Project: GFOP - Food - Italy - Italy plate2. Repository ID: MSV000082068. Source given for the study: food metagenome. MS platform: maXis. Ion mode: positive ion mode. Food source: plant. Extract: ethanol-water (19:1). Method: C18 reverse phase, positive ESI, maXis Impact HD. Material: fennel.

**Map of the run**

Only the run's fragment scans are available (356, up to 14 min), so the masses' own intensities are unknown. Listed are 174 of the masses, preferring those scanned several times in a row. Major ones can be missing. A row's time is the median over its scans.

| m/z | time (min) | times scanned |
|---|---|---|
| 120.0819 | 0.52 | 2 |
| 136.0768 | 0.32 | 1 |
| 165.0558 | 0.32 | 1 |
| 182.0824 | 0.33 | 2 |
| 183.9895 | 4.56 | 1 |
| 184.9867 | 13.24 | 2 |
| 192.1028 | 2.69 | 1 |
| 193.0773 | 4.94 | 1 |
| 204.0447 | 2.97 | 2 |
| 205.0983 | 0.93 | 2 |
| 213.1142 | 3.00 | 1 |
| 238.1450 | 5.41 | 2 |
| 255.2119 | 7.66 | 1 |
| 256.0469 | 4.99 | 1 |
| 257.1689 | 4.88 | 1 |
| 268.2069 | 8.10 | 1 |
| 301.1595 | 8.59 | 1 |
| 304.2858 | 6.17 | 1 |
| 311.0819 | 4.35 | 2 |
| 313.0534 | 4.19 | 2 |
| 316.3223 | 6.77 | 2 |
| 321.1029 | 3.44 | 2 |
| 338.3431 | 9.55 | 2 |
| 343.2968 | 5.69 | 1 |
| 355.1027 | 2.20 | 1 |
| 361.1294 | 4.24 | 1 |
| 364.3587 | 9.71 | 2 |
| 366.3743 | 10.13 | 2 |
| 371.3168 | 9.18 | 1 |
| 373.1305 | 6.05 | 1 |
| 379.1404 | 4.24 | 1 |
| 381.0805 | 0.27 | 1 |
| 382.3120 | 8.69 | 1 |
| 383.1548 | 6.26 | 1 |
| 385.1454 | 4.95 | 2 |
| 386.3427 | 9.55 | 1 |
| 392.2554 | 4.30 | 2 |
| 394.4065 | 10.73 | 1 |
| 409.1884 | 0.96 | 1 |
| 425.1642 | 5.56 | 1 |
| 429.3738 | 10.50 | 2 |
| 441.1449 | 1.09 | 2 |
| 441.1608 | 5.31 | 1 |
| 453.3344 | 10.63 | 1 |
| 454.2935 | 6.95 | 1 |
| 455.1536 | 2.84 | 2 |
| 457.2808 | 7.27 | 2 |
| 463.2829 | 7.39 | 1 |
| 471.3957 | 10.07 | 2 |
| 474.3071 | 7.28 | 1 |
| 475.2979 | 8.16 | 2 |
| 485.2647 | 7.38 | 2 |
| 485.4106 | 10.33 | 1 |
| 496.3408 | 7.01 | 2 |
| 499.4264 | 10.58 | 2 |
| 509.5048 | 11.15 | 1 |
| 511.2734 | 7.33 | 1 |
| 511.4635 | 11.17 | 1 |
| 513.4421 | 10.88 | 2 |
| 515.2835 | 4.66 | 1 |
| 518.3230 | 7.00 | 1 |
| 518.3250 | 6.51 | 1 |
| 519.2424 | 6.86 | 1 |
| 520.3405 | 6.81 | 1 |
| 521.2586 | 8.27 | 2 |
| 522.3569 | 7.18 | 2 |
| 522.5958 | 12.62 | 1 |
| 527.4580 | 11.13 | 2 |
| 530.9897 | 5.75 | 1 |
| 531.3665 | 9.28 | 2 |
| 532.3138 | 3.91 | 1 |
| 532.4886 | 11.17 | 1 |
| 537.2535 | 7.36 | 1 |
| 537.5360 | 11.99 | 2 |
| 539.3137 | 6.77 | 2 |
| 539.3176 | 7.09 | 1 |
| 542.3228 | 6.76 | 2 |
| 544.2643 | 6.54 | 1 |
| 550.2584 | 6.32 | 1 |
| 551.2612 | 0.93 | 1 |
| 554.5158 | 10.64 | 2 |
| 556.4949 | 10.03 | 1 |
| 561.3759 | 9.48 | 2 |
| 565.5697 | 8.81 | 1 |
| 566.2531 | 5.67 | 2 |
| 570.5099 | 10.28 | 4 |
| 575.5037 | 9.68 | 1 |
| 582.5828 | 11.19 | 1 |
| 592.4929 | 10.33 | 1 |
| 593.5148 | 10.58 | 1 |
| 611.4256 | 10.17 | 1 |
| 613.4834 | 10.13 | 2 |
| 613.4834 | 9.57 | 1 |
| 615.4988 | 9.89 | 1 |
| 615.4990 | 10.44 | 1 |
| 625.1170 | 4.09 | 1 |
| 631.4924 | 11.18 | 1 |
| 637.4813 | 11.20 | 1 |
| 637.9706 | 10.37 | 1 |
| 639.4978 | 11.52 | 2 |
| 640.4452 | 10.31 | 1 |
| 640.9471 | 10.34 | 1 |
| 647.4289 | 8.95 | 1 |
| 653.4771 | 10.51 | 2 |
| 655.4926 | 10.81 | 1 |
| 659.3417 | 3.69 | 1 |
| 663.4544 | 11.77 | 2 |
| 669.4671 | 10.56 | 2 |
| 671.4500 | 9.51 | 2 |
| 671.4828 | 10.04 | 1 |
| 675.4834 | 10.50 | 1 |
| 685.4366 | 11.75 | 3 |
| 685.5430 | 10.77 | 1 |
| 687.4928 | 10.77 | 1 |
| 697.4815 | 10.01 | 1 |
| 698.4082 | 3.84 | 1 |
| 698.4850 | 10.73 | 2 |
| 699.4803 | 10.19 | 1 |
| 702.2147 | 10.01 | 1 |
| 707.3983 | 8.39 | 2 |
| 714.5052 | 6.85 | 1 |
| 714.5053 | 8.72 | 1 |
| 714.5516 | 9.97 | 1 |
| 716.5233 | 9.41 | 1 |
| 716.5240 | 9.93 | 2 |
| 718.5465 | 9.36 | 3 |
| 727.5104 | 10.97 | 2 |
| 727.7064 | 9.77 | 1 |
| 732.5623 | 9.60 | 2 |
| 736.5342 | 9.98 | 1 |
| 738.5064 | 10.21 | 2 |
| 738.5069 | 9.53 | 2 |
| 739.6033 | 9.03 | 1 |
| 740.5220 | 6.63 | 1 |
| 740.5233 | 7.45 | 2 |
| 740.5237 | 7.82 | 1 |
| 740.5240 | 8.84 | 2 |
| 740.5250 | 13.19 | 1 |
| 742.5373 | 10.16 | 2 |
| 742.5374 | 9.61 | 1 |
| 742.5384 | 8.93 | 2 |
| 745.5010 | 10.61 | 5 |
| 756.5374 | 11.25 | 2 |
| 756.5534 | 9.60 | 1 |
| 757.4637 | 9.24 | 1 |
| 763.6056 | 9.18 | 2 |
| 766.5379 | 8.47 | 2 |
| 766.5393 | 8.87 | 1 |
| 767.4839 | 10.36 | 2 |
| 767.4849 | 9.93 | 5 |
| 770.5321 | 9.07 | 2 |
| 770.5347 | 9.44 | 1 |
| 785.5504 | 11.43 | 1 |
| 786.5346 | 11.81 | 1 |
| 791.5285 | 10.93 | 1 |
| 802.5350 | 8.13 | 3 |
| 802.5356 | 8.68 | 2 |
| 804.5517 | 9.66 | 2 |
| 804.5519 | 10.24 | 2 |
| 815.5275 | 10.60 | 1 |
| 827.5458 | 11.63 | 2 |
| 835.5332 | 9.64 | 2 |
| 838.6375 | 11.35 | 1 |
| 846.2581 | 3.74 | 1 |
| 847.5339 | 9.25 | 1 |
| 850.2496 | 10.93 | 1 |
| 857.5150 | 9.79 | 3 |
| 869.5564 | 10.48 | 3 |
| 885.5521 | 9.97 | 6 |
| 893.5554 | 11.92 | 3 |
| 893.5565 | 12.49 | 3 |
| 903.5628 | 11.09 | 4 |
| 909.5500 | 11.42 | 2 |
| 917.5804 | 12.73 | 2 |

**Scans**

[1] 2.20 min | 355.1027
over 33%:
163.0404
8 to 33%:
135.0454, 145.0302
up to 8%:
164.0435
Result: Putatively Chlorogenic Acid (C16H18O9, [M+H]+): C(=Cc1ccc(O)c(O)c1)C(=O)OC1CC(O)(C(=O)O)CC(O)C1O The isomer Cryptochlorogenic acid (O=C(C=Cc1ccc(O)c(O)c1)OC1C(O)CC(O)(C(=O)O)CC1O) fits about as well. Compound class: Organooxygen compounds.
Peak assignments: m/z 135.0454 C8H7O2+; m/z 145.0302 C9H5O2+; m/z 163.0404 C9H7O3+

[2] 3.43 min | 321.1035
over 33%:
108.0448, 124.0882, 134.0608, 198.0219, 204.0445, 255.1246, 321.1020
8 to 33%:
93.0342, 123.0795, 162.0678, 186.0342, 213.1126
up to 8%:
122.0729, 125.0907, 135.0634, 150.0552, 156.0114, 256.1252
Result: N4-Acetylsulfamethazine, C14H16N4O3S, [M+H]+, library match (level 2). SMILES c1(NC(C)=O)ccc(S(=O)(=O)Nc2nc(C)cc(C)n2)cc1. Compound class: Benzenoids / Benzene and substituted derivatives.
Peak assignments: m/z 93.0342 C6H5O+; m/z 108.0448 C6H6NO+; m/z 122.0729 C6H8N3+; m/z 123.0795 C6H9N3+•; m/z 124.0882 C6H10N3+; m/z 134.0608 C8H8NO+; m/z 150.0552 C8H8NO2+; m/z 162.0678 C8H8N3O+; m/z 186.0342 C6H8N3O2S+; m/z 198.0219 C6H6N4O2S+•; m/z 255.1246 C14H15N4O+ loss of H2O2S; m/z 321.1020 C14H17N4O3S+ (precursor)

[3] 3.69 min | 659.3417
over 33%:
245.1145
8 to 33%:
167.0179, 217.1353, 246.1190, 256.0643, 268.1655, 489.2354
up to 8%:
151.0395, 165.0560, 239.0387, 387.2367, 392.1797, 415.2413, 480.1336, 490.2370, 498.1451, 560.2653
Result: Likely CC(NC(=O)C(N)C(C)C)C(=O)N1CCCC1C(=O)NC(Cc1ccccc1)C(=O)N1CCCC1C(=O)NC(CCC(=O)O)C(=O)O or a close isomer (C32H46N6O9, [M+H]+). Class: Carboxylic acids and derivatives.
Peak assignments: m/z 151.0395 C8H7O3+; m/z 165.0560 C9H9O3+; m/z 217.1353 C13H17N2O+; m/z 245.1145 C10H17N2O5+; m/z 392.1797 C14H26N5O8+; m/z 560.2653 C28H38N3O9+ loss of C4H9N3

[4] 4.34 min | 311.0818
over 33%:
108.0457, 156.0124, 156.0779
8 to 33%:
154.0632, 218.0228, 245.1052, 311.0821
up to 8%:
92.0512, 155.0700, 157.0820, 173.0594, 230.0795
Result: Likely Sulfadimethoxine, COc1cc(NS(=O)(=O)c2ccc(N)cc2)nc(OC)n1 (C12H14N4O4S, [M+H]+). Class: Benzene and substituted derivatives.
Peak assignments: m/z 108.0457 C6H6NO+; m/z 154.0632 C6H8N3O2+; m/z 156.0124 C6H6NO2S+; m/z 156.0779 C6H10N3O2+; m/z 245.1052 C12H13N4O2+ loss of H2O2S; m/z 311.0821 C12H15N4O4S+ (precursor)
Candidates for C12H14N4O4S [M+H]+, with the chance of each: 79% Sulfadimethoxine, COc1cc(NS(=O)(=O)c2ccc(N)cc2)nc(OC)n1; 9% sulphamoprine, COc1cc(OC)nc(NS(=O)(=O)c2ccc(N)cc2)n1; 5% Sulfadoxine, COc1ncnc(NS(=O)(=O)c2ccc(N)cc2)c1OC; 7% other

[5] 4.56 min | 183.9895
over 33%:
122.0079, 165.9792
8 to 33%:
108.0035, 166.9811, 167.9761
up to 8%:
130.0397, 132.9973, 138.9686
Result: [M+H]+ of C7H5NOS2; best candidate, uncertain: 2-hydroxysulfanyl-1,3-benzothiazole, OSc1nc2ccccc2s1.
Peak assignments: m/z 108.0035 C6H4S+•; m/z 122.0079 C6H4NS+ loss of CH2OS; m/z 165.9792 C7H4NS2+ loss of H2O
Candidates for C7H5NOS2 [M+H]+, with the chance of each: 60% 2-hydroxysulfanyl-1,3-benzothiazole, OSc1nc2ccccc2s1; 40% other

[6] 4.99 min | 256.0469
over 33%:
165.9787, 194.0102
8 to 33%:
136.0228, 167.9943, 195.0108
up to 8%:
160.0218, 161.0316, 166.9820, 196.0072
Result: Likely 2-[2-(1,3-benzothiazol-2-ylsulfanyl)ethoxy]ethanol, OCCOCCSc1nc2ccccc2s1 (C11H13NO2S2, [M+H]+). Class: Benzothiazoles.
Peak assignments: m/z 136.0228 C7H6NS+; m/z 165.9787 C7H4NS2+ loss of C4H10O2; m/z 167.9943 C7H6NS2+ loss of C4H8O2; m/z 194.0102 C9H8NS2+ loss of C2H6O2
Candidates for C11H13NO2S2 [M+H]+, with the chance of each: 78% 2-[2-(1,3-benzothiazol-2-ylsulfanyl)ethoxy]ethanol, OCCOCCSc1nc2ccccc2s1; 22% other

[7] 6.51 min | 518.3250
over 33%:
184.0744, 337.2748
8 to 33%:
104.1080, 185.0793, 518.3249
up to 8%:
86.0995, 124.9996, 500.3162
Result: Fragments are those of a lysophosphatidylcholine. Mass fits LPC 18:3, C26H48NO7P, as [M+H]+.
Peak assignments: m/z 104.1080 C5H14NO+; m/z 184.0744 C5H15NO4P+; m/z 337.2748 C21H37O3+; m/z 500.3162 C26H47NO6P+ loss of H2O; m/z 518.3249 C26H49NO7P+ (precursor)

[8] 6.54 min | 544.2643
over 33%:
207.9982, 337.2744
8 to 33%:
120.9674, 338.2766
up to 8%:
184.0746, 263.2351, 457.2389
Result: Probably LPS 18:2, C24H44NO9P, as [M+Na]+.
Peak assignments: m/z 263.2351 C16H32NaO+

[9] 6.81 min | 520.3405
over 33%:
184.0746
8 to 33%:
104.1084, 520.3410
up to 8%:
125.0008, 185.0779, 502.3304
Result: Level 3: LPC 18:2 | C26H50NO7P | [M+H]+. The chain is known only by its carbons and double bonds.
Peak assignments: m/z 104.1084 C5H14NO+; m/z 125.0008 C2H6O4P+; m/z 184.0746 C5H15NO4P+; m/z 502.3304 C26H49NO6P+ loss of H2O; m/z 520.3410 C26H51NO7P+ (precursor)

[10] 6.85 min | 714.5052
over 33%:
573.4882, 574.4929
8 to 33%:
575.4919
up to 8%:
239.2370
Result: phosphatidylethanolamine; PE 34:3; C39H72NO8P; [M+H]+.

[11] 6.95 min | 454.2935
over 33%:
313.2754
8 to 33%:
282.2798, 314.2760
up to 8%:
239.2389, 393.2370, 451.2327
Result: Level 3: LPE 16:0 | C21H44NO7P | [M+H]+.
Peak assignments: m/z 239.2389 C16H31O+; m/z 282.2798 C18H36NO+; m/z 313.2754 C19H37O3+

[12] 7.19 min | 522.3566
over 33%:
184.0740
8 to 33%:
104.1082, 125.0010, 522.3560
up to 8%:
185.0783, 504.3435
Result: lysophosphatidylcholine; LPC 18:1; C26H52NO7P; [M+H]+.
Peak assignments: m/z 104.1082 C5H14NO+; m/z 125.0010 C2H6O4P+; m/z 184.0740 C5H15NO4P+; m/z 522.3560 C26H53NO7P+ (precursor)

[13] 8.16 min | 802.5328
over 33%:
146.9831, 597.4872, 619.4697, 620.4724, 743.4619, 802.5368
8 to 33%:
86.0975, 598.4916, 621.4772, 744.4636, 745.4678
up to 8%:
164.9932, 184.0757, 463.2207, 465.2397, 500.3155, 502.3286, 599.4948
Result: [M+Na]+ of PC 36:5, C44H78NO8P.
Peak assignments: m/z 86.0975 C5H12N+; m/z 146.9831 C2H5NaO4P+; m/z 164.9932 C2H7NaO5P+; m/z 465.2397 C23H39NaO6P+; m/z 502.3286 C24H50NNaO6P+; m/z 802.5368 C44H78NNaO8P+ (precursor)

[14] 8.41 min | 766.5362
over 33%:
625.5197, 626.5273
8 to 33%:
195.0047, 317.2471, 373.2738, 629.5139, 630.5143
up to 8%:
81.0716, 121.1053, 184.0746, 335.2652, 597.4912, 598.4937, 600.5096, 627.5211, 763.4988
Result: Lipid: PE 38:5 (C43H76NO8P, [M+H]+). Only the total of carbons and double bonds is known.
Peak assignments: m/z 629.5139 C40H70O3P+

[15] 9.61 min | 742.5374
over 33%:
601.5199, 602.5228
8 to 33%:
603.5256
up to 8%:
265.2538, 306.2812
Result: Level 3: PE 36:3 | C41H76NO8P | [M+H]+.
Peak assignments: m/z 265.2538 C18H33O+; m/z 306.2812 C20H36NO+

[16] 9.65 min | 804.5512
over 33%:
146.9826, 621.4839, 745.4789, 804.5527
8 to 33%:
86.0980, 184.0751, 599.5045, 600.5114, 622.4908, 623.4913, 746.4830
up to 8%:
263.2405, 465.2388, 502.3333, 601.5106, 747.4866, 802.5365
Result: Tentatively the lipid PC 36:4 (C44H80NO8P, [M+Na]+).
Peak assignments: m/z 86.0980 C5H12N+; m/z 146.9826 C2H5NaO4P+; m/z 263.2405 C18H31O+; m/z 600.5114 C33H72NNaO4P+; m/z 804.5527 C44H80NNaO8P+ (precursor)

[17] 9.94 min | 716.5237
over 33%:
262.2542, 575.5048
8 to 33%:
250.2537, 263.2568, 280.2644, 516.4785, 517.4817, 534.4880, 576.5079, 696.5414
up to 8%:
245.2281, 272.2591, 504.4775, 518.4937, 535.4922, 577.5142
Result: phosphatidylethanolamine; PE 34:2; C39H74NO8P; [M+H]+.
Peak assignments: m/z 245.2281 C18H29+; m/z 250.2537 C17H32N+; m/z 262.2542 C18H32N+; m/z 272.2591 C16H34NO2+; m/z 280.2644 C18H34NO+; m/z 575.5048 C37H67O4+

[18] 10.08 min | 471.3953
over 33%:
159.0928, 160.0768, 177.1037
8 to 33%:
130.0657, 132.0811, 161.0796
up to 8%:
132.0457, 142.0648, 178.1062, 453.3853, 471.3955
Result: C30H50N2O2, [M+H]+: N-arachinoyl-5-hydroxytryptamide or an isomer (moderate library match). C(CCC)CCCCCCCCCCCCCCCC(=O)NCCc1c[nH]c2ccc(O)cc12 Chain, branch and double-bond positions are not determined.
Peak assignments: m/z 130.0657 C9H8N+; m/z 132.0457 C8H6NO+; m/z 132.0811 C9H10N+; m/z 159.0928 C10H11N2+; m/z 160.0768 C10H10NO+; m/z 177.1037 C10H13N2O+; m/z 453.3853 C30H49N2O+ loss of H2O; m/z 471.3955 C30H51N2O2+ (precursor)

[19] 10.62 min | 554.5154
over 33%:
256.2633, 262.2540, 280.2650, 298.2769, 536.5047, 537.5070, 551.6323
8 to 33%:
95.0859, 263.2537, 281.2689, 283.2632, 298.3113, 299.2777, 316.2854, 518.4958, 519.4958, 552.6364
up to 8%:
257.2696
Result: Tentatively the lipid Cer 34:1;O3 (C34H67NO4, [M+H]+).
Peak assignments: m/z 95.0859 C7H11+; m/z 262.2540 C18H32N+; m/z 280.2650 C18H34NO+; m/z 298.2769 C18H36NO2+; m/z 298.3113 C19H40NO+; m/z 316.2854 C18H38NO3+; m/z 518.4958 C34H64NO2+ loss of 2 H2O; m/z 536.5047 C34H66NO3+ loss of H2O

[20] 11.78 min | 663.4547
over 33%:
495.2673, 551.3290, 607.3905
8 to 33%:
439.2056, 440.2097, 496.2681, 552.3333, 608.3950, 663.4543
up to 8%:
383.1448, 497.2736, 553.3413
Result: [M+H]+, C42H63O4P, CC(C)(C)c1ccc(OP(=O)(Oc2ccc(C(C)(C)C)cc2C(C)(C)C)Oc2ccc(C(C)(C)C)cc2C(C)(C)C)c(C(C)(C)C)c1, Tris(2,4-di-tert-butylphenyl)phosphate [level 2]. Class: Organic acids and derivatives / Organic phosphoric acids and derivatives.
Peak assignments: m/z 383.1448 C22H24O4P+; m/z 439.2056 C26H32O4P+; m/z 495.2673 C30H40O4P+; m/z 663.4543 C42H64O4P+ (precursor)

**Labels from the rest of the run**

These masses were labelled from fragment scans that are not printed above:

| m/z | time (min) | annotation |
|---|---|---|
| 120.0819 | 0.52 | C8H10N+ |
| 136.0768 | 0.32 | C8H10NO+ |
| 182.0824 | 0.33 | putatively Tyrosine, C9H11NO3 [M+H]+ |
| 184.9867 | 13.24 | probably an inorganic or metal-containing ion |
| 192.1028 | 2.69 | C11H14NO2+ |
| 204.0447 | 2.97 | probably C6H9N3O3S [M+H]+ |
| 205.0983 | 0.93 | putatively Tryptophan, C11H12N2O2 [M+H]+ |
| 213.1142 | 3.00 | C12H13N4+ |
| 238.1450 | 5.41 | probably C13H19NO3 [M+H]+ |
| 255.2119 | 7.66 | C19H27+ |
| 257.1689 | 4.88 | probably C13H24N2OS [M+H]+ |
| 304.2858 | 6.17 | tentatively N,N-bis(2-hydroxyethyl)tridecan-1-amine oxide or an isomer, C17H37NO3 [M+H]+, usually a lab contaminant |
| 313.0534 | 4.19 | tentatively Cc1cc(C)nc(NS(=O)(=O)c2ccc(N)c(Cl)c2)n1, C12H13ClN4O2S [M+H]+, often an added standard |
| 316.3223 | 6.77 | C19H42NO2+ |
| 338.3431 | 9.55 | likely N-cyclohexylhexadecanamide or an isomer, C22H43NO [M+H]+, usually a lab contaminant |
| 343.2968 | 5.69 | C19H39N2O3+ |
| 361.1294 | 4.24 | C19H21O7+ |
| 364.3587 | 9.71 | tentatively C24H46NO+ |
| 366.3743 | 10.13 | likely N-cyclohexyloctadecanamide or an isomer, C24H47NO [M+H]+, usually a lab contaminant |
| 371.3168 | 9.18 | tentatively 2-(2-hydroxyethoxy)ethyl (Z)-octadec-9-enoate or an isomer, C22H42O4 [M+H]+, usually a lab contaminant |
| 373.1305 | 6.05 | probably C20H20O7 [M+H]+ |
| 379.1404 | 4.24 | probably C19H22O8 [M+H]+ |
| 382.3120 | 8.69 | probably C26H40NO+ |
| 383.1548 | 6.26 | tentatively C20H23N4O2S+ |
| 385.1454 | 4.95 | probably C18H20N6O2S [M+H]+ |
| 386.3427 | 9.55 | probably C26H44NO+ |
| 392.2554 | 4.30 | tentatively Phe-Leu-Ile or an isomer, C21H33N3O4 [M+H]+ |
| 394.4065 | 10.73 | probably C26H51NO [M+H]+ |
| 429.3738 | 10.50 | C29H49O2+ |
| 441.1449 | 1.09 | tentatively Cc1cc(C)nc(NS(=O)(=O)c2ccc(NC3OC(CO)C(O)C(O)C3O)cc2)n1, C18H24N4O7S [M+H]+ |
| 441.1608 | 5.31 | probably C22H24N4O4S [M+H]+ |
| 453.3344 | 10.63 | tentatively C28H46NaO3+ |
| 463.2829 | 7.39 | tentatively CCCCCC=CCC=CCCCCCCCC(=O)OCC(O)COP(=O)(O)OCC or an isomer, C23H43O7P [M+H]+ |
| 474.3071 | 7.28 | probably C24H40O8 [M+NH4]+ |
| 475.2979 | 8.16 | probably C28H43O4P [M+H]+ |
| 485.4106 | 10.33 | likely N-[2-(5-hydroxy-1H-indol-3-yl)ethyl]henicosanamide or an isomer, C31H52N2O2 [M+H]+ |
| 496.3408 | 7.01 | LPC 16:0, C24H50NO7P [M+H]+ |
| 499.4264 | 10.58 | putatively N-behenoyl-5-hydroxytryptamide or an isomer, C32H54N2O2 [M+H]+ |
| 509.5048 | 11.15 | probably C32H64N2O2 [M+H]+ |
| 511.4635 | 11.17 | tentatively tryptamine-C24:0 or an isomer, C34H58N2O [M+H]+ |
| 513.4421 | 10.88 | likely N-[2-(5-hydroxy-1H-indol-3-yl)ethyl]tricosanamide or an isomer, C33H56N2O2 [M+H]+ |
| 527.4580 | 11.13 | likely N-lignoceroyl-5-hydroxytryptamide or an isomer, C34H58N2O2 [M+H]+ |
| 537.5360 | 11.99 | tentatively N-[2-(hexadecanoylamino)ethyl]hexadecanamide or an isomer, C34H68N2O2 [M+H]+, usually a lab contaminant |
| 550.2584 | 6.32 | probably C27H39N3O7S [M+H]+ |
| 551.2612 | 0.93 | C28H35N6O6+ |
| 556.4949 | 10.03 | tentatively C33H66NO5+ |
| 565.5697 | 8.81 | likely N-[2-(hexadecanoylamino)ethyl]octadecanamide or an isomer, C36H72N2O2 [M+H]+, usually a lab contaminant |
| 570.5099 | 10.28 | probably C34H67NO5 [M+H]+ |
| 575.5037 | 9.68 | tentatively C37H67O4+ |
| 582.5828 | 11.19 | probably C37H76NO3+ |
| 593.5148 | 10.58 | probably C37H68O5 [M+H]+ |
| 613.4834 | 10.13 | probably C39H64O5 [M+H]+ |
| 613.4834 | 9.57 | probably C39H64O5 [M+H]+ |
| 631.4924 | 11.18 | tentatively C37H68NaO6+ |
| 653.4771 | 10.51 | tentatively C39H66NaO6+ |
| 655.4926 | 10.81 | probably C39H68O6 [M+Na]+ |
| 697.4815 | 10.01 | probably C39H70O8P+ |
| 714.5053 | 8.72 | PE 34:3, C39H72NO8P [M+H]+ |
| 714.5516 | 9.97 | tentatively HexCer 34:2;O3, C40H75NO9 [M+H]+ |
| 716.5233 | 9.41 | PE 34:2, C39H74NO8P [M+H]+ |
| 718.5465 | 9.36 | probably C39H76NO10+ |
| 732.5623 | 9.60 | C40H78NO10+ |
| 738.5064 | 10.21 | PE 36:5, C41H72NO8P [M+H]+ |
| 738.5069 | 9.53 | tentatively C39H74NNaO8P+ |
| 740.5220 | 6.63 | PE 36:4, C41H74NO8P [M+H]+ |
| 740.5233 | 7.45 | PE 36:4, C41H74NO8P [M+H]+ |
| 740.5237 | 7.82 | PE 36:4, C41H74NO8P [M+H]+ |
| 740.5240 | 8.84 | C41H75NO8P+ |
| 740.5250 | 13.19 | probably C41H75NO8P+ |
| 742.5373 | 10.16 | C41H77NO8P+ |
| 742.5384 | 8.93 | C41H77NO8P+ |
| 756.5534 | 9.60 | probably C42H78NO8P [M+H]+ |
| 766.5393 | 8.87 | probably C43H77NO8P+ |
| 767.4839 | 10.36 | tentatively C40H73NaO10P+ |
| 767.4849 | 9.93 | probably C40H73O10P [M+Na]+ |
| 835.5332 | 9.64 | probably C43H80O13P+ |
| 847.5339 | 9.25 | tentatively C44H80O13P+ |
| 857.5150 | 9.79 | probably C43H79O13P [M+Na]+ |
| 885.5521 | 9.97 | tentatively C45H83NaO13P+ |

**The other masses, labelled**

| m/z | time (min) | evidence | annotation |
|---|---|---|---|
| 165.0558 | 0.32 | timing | probably [M+H-NH3]+ of the molecule that gives 182.0824 (putatively Tyrosine) |
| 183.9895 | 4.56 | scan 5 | tentatively 2-hydroxysulfanyl-1,3-benzothiazole, C7H5NOS2 [M+H]+, usually a lab contaminant |
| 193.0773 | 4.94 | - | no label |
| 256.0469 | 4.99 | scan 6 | likely 2-[2-(1,3-benzothiazol-2-ylsulfanyl)ethoxy]ethanol, C11H13NO2S2 [M+H]+, usually a lab contaminant |
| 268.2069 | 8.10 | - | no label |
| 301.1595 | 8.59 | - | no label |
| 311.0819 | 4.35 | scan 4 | likely Sulfadimethoxine, C12H14N4O4S [M+H]+, often an added standard |
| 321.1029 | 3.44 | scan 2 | putatively N4-Acetylsulfamethazine, C14H16N4O3S [M+H]+ |
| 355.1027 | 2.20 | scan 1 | putatively Chlorogenic Acid or an isomer, C16H18O9 [M+H]+ |
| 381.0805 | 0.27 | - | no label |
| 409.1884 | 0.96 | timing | probably [2M+H]+ of the molecule that gives 205.0983 (putatively Tryptophan) |
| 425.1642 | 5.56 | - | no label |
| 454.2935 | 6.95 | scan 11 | LPE 16:0, C21H44NO7P [M+H]+ |
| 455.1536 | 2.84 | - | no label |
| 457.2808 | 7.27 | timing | probably [M+H]+ of the molecule that gives 474.3071 (C24H40O8) |
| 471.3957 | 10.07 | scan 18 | tentatively N-arachinoyl-5-hydroxytryptamide or an isomer, C30H50N2O2 [M+H]+ |
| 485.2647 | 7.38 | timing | probably [M+Na]+ of the molecule that gives 463.2829 (tentatively CCCCCC=CCC=CCCCCCCCC(=O)OCC(O)COP(=O)(O)OCC or an isomer) |
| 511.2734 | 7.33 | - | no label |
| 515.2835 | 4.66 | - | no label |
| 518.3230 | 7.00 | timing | probably [M+Na]+ of the molecule that gives 496.3408 (LPC 16:0) |
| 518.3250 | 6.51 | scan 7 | LPC 18:3, C26H48NO7P [M+H]+ |
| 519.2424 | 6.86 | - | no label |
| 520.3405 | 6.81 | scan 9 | LPC 18:2, C26H50NO7P [M+H]+ |
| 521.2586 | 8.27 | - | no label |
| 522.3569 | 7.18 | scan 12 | LPC 18:1, C26H52NO7P [M+H]+ |
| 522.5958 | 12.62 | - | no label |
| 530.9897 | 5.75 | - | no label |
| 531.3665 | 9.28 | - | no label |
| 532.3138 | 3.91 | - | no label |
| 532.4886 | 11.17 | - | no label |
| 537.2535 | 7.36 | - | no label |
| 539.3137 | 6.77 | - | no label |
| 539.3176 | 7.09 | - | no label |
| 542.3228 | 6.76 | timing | probably [M+Na]+ of the molecule that gives 520.3405 (LPC 18:2) |
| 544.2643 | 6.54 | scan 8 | likely LPS 18:2, C24H44NO9P [M+Na]+ |
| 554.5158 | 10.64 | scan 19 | tentatively Cer 34:1;O3, C34H67NO4 [M+H]+ |
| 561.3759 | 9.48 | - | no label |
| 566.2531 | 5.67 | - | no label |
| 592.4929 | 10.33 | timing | probably [M+Na]+ of the molecule that gives 570.5099 (C34H67NO5) |
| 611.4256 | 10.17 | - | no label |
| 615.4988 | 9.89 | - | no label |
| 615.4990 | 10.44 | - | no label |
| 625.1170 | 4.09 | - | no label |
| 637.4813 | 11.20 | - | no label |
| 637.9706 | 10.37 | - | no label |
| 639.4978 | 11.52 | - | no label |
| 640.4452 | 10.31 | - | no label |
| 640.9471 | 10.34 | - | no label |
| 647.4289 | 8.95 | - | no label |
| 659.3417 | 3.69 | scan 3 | likely CC(NC(=O)C(N)C(C)C)C(=O)N1CCCC1C(=O)NC(Cc1ccccc1)C(=O)N1CCCC1C(=O)NC(CCC(=O)O)C(=O)O or an isomer, C32H46N6O9 [M+H]+ |
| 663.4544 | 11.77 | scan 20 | putatively Tris(2,4-di-tert-butylphenyl)phosphate, C42H63O4P [M+H]+, usually a lab contaminant |
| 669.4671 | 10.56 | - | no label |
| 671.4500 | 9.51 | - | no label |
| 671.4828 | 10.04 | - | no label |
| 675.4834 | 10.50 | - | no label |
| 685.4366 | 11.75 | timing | probably [M+Na]+ of the molecule that gives 663.4544 (putatively Tris(2,4-di-tert-butylphenyl)phosphate), usually a lab contaminant |
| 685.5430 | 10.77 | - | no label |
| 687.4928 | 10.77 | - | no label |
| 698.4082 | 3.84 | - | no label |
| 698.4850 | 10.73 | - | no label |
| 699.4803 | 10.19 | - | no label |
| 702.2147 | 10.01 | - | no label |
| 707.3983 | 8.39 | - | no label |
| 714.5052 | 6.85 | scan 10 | PE 34:3, C39H72NO8P [M+H]+ |
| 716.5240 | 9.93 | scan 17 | PE 34:2, C39H74NO8P [M+H]+ |
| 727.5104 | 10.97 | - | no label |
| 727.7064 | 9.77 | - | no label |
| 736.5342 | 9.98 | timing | probably [M+Na]+ of the molecule that gives 714.5516 (tentatively HexCer 34:2;O3) |
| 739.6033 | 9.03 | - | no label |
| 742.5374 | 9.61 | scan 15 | PE 36:3, C41H76NO8P [M+H]+ |
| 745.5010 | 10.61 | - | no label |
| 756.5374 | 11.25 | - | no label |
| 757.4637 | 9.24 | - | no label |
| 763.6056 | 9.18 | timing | probably [2M+Na]+ of the molecule that gives 371.3168 (C22H42O4), usually a lab contaminant |
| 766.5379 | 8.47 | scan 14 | PE 38:5, C43H76NO8P [M+H]+ |
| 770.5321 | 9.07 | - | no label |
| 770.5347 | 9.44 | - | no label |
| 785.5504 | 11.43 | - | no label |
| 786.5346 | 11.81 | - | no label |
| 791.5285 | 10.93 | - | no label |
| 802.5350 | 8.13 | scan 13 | PC 36:5, C44H78NO8P [M+Na]+ |
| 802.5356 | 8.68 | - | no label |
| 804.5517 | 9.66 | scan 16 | tentatively PC 36:4, C44H80NO8P [M+Na]+ |
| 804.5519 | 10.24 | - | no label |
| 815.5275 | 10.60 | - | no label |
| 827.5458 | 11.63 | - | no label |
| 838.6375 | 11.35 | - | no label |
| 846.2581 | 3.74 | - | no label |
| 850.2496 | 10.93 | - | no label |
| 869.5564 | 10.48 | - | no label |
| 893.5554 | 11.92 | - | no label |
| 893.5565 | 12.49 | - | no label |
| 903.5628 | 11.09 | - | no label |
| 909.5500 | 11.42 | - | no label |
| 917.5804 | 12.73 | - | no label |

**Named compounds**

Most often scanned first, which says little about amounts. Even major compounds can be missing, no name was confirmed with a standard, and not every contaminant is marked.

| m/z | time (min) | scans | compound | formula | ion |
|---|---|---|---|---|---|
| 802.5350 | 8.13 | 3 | PC 36:5 | C44H78NO8P | [M+Na]+ |
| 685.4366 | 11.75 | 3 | putatively Tris(2,4-di-tert-butylphenyl)phosphate, usually a lab contaminant | C42H63O4P | probably [M+Na]+ |
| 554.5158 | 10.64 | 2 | tentatively Cer 34:1;O3 | C34H67NO4 | [M+H]+ |
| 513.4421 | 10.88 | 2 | likely N-[2-(5-hydroxy-1H-indol-3-yl)ethyl]tricosanamide or an isomer | C33H56N2O2 | [M+H]+ |
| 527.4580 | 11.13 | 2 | likely N-lignoceroyl-5-hydroxytryptamide or an isomer | C34H58N2O2 | [M+H]+ |
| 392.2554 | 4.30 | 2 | tentatively Phe-Leu-Ile or an isomer | C21H33N3O4 | [M+H]+ |
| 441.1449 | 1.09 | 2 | tentatively Cc1cc(C)nc(NS(=O)(=O)c2ccc(NC3OC(CO)C(O)C(O)C3O)cc2)n1 | C18H24N4O7S | [M+H]+ |
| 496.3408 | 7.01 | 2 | LPC 16:0 | C24H50NO7P | [M+H]+ |
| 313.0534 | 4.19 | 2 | tentatively Cc1cc(C)nc(NS(=O)(=O)c2ccc(N)c(Cl)c2)n1, often an added standard | C12H13ClN4O2S | [M+H]+ |
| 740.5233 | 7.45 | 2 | PE 36:4 | C41H74NO8P | [M+H]+ |
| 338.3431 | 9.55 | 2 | likely N-cyclohexylhexadecanamide or an isomer, usually a lab contaminant | C22H43NO | [M+H]+ |
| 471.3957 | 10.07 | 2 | tentatively N-arachinoyl-5-hydroxytryptamide or an isomer | C30H50N2O2 | [M+H]+ |
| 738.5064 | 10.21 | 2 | PE 36:5 | C41H72NO8P | [M+H]+ |
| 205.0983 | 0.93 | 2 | putatively Tryptophan | C11H12N2O2 | [M+H]+ |
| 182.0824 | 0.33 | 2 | putatively Tyrosine | C9H11NO3 | [M+H]+ |
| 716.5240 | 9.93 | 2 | PE 34:2 | C39H74NO8P | [M+H]+ |
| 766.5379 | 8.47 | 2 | PE 38:5 | C43H76NO8P | [M+H]+ |
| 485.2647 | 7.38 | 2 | tentatively CCCCCC=CCC=CCCCCCCCC(=O)OCC(O)COP(=O)(O)OCC or an isomer | C23H43O7P | probably [M+Na]+ |
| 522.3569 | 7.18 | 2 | LPC 18:1 | C26H52NO7P | [M+H]+ |
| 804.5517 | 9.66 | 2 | tentatively PC 36:4 | C44H80NO8P | [M+Na]+ |
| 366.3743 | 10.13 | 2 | likely N-cyclohexyloctadecanamide or an isomer, usually a lab contaminant | C24H47NO | [M+H]+ |
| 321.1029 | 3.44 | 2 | putatively N4-Acetylsulfamethazine | C14H16N4O3S | [M+H]+ |
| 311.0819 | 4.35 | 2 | likely Sulfadimethoxine, often an added standard | C12H14N4O4S | [M+H]+ |
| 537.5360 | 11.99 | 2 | tentatively N-[2-(hexadecanoylamino)ethyl]hexadecanamide or an isomer, usually a lab contaminant | C34H68N2O2 | [M+H]+ |
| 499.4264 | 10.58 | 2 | putatively N-behenoyl-5-hydroxytryptamide or an isomer | C32H54N2O2 | [M+H]+ |
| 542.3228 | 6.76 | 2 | LPC 18:2 | C26H50NO7P | probably [M+Na]+ |
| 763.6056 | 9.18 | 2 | tentatively 2-(2-hydroxyethoxy)ethyl (Z)-octadec-9-enoate or an isomer, usually a lab contaminant | C22H42O4 | probably [2M+Na]+ |
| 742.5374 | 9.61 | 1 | PE 36:3 | C41H76NO8P | [M+H]+ |
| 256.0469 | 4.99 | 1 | likely 2-[2-(1,3-benzothiazol-2-ylsulfanyl)ethoxy]ethanol, usually a lab contaminant | C11H13NO2S2 | [M+H]+ |
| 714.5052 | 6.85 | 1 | PE 34:3 | C39H72NO8P | [M+H]+ |
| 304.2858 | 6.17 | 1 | tentatively N,N-bis(2-hydroxyethyl)tridecan-1-amine oxide or an isomer, usually a lab contaminant | C17H37NO3 | [M+H]+ |
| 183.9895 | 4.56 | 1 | tentatively 2-hydroxysulfanyl-1,3-benzothiazole, usually a lab contaminant | C7H5NOS2 | [M+H]+ |
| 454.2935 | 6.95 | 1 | LPE 16:0 | C21H44NO7P | [M+H]+ |
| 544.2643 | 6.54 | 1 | likely LPS 18:2 | C24H44NO9P | [M+Na]+ |
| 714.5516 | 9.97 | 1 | tentatively HexCer 34:2;O3 | C40H75NO9 | [M+H]+ |
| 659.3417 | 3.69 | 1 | likely CC(NC(=O)C(N)C(C)C)C(=O)N1CCCC1C(=O)NC(Cc1ccccc1)C(=O)N1CCCC1C(=O)NC(CCC(=O)O)C(=O)O or an isomer | C32H46N6O9 | [M+H]+ |
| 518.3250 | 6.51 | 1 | LPC 18:3 | C26H48NO7P | [M+H]+ |
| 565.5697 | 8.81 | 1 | likely N-[2-(hexadecanoylamino)ethyl]octadecanamide or an isomer, usually a lab contaminant | C36H72N2O2 | [M+H]+ |
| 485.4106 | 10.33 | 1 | likely N-[2-(5-hydroxy-1H-indol-3-yl)ethyl]henicosanamide or an isomer | C31H52N2O2 | [M+H]+ |
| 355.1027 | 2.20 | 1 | putatively Chlorogenic Acid or an isomer | C16H18O9 | [M+H]+ |
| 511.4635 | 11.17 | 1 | tentatively tryptamine-C24:0 or an isomer | C34H58N2O | [M+H]+ |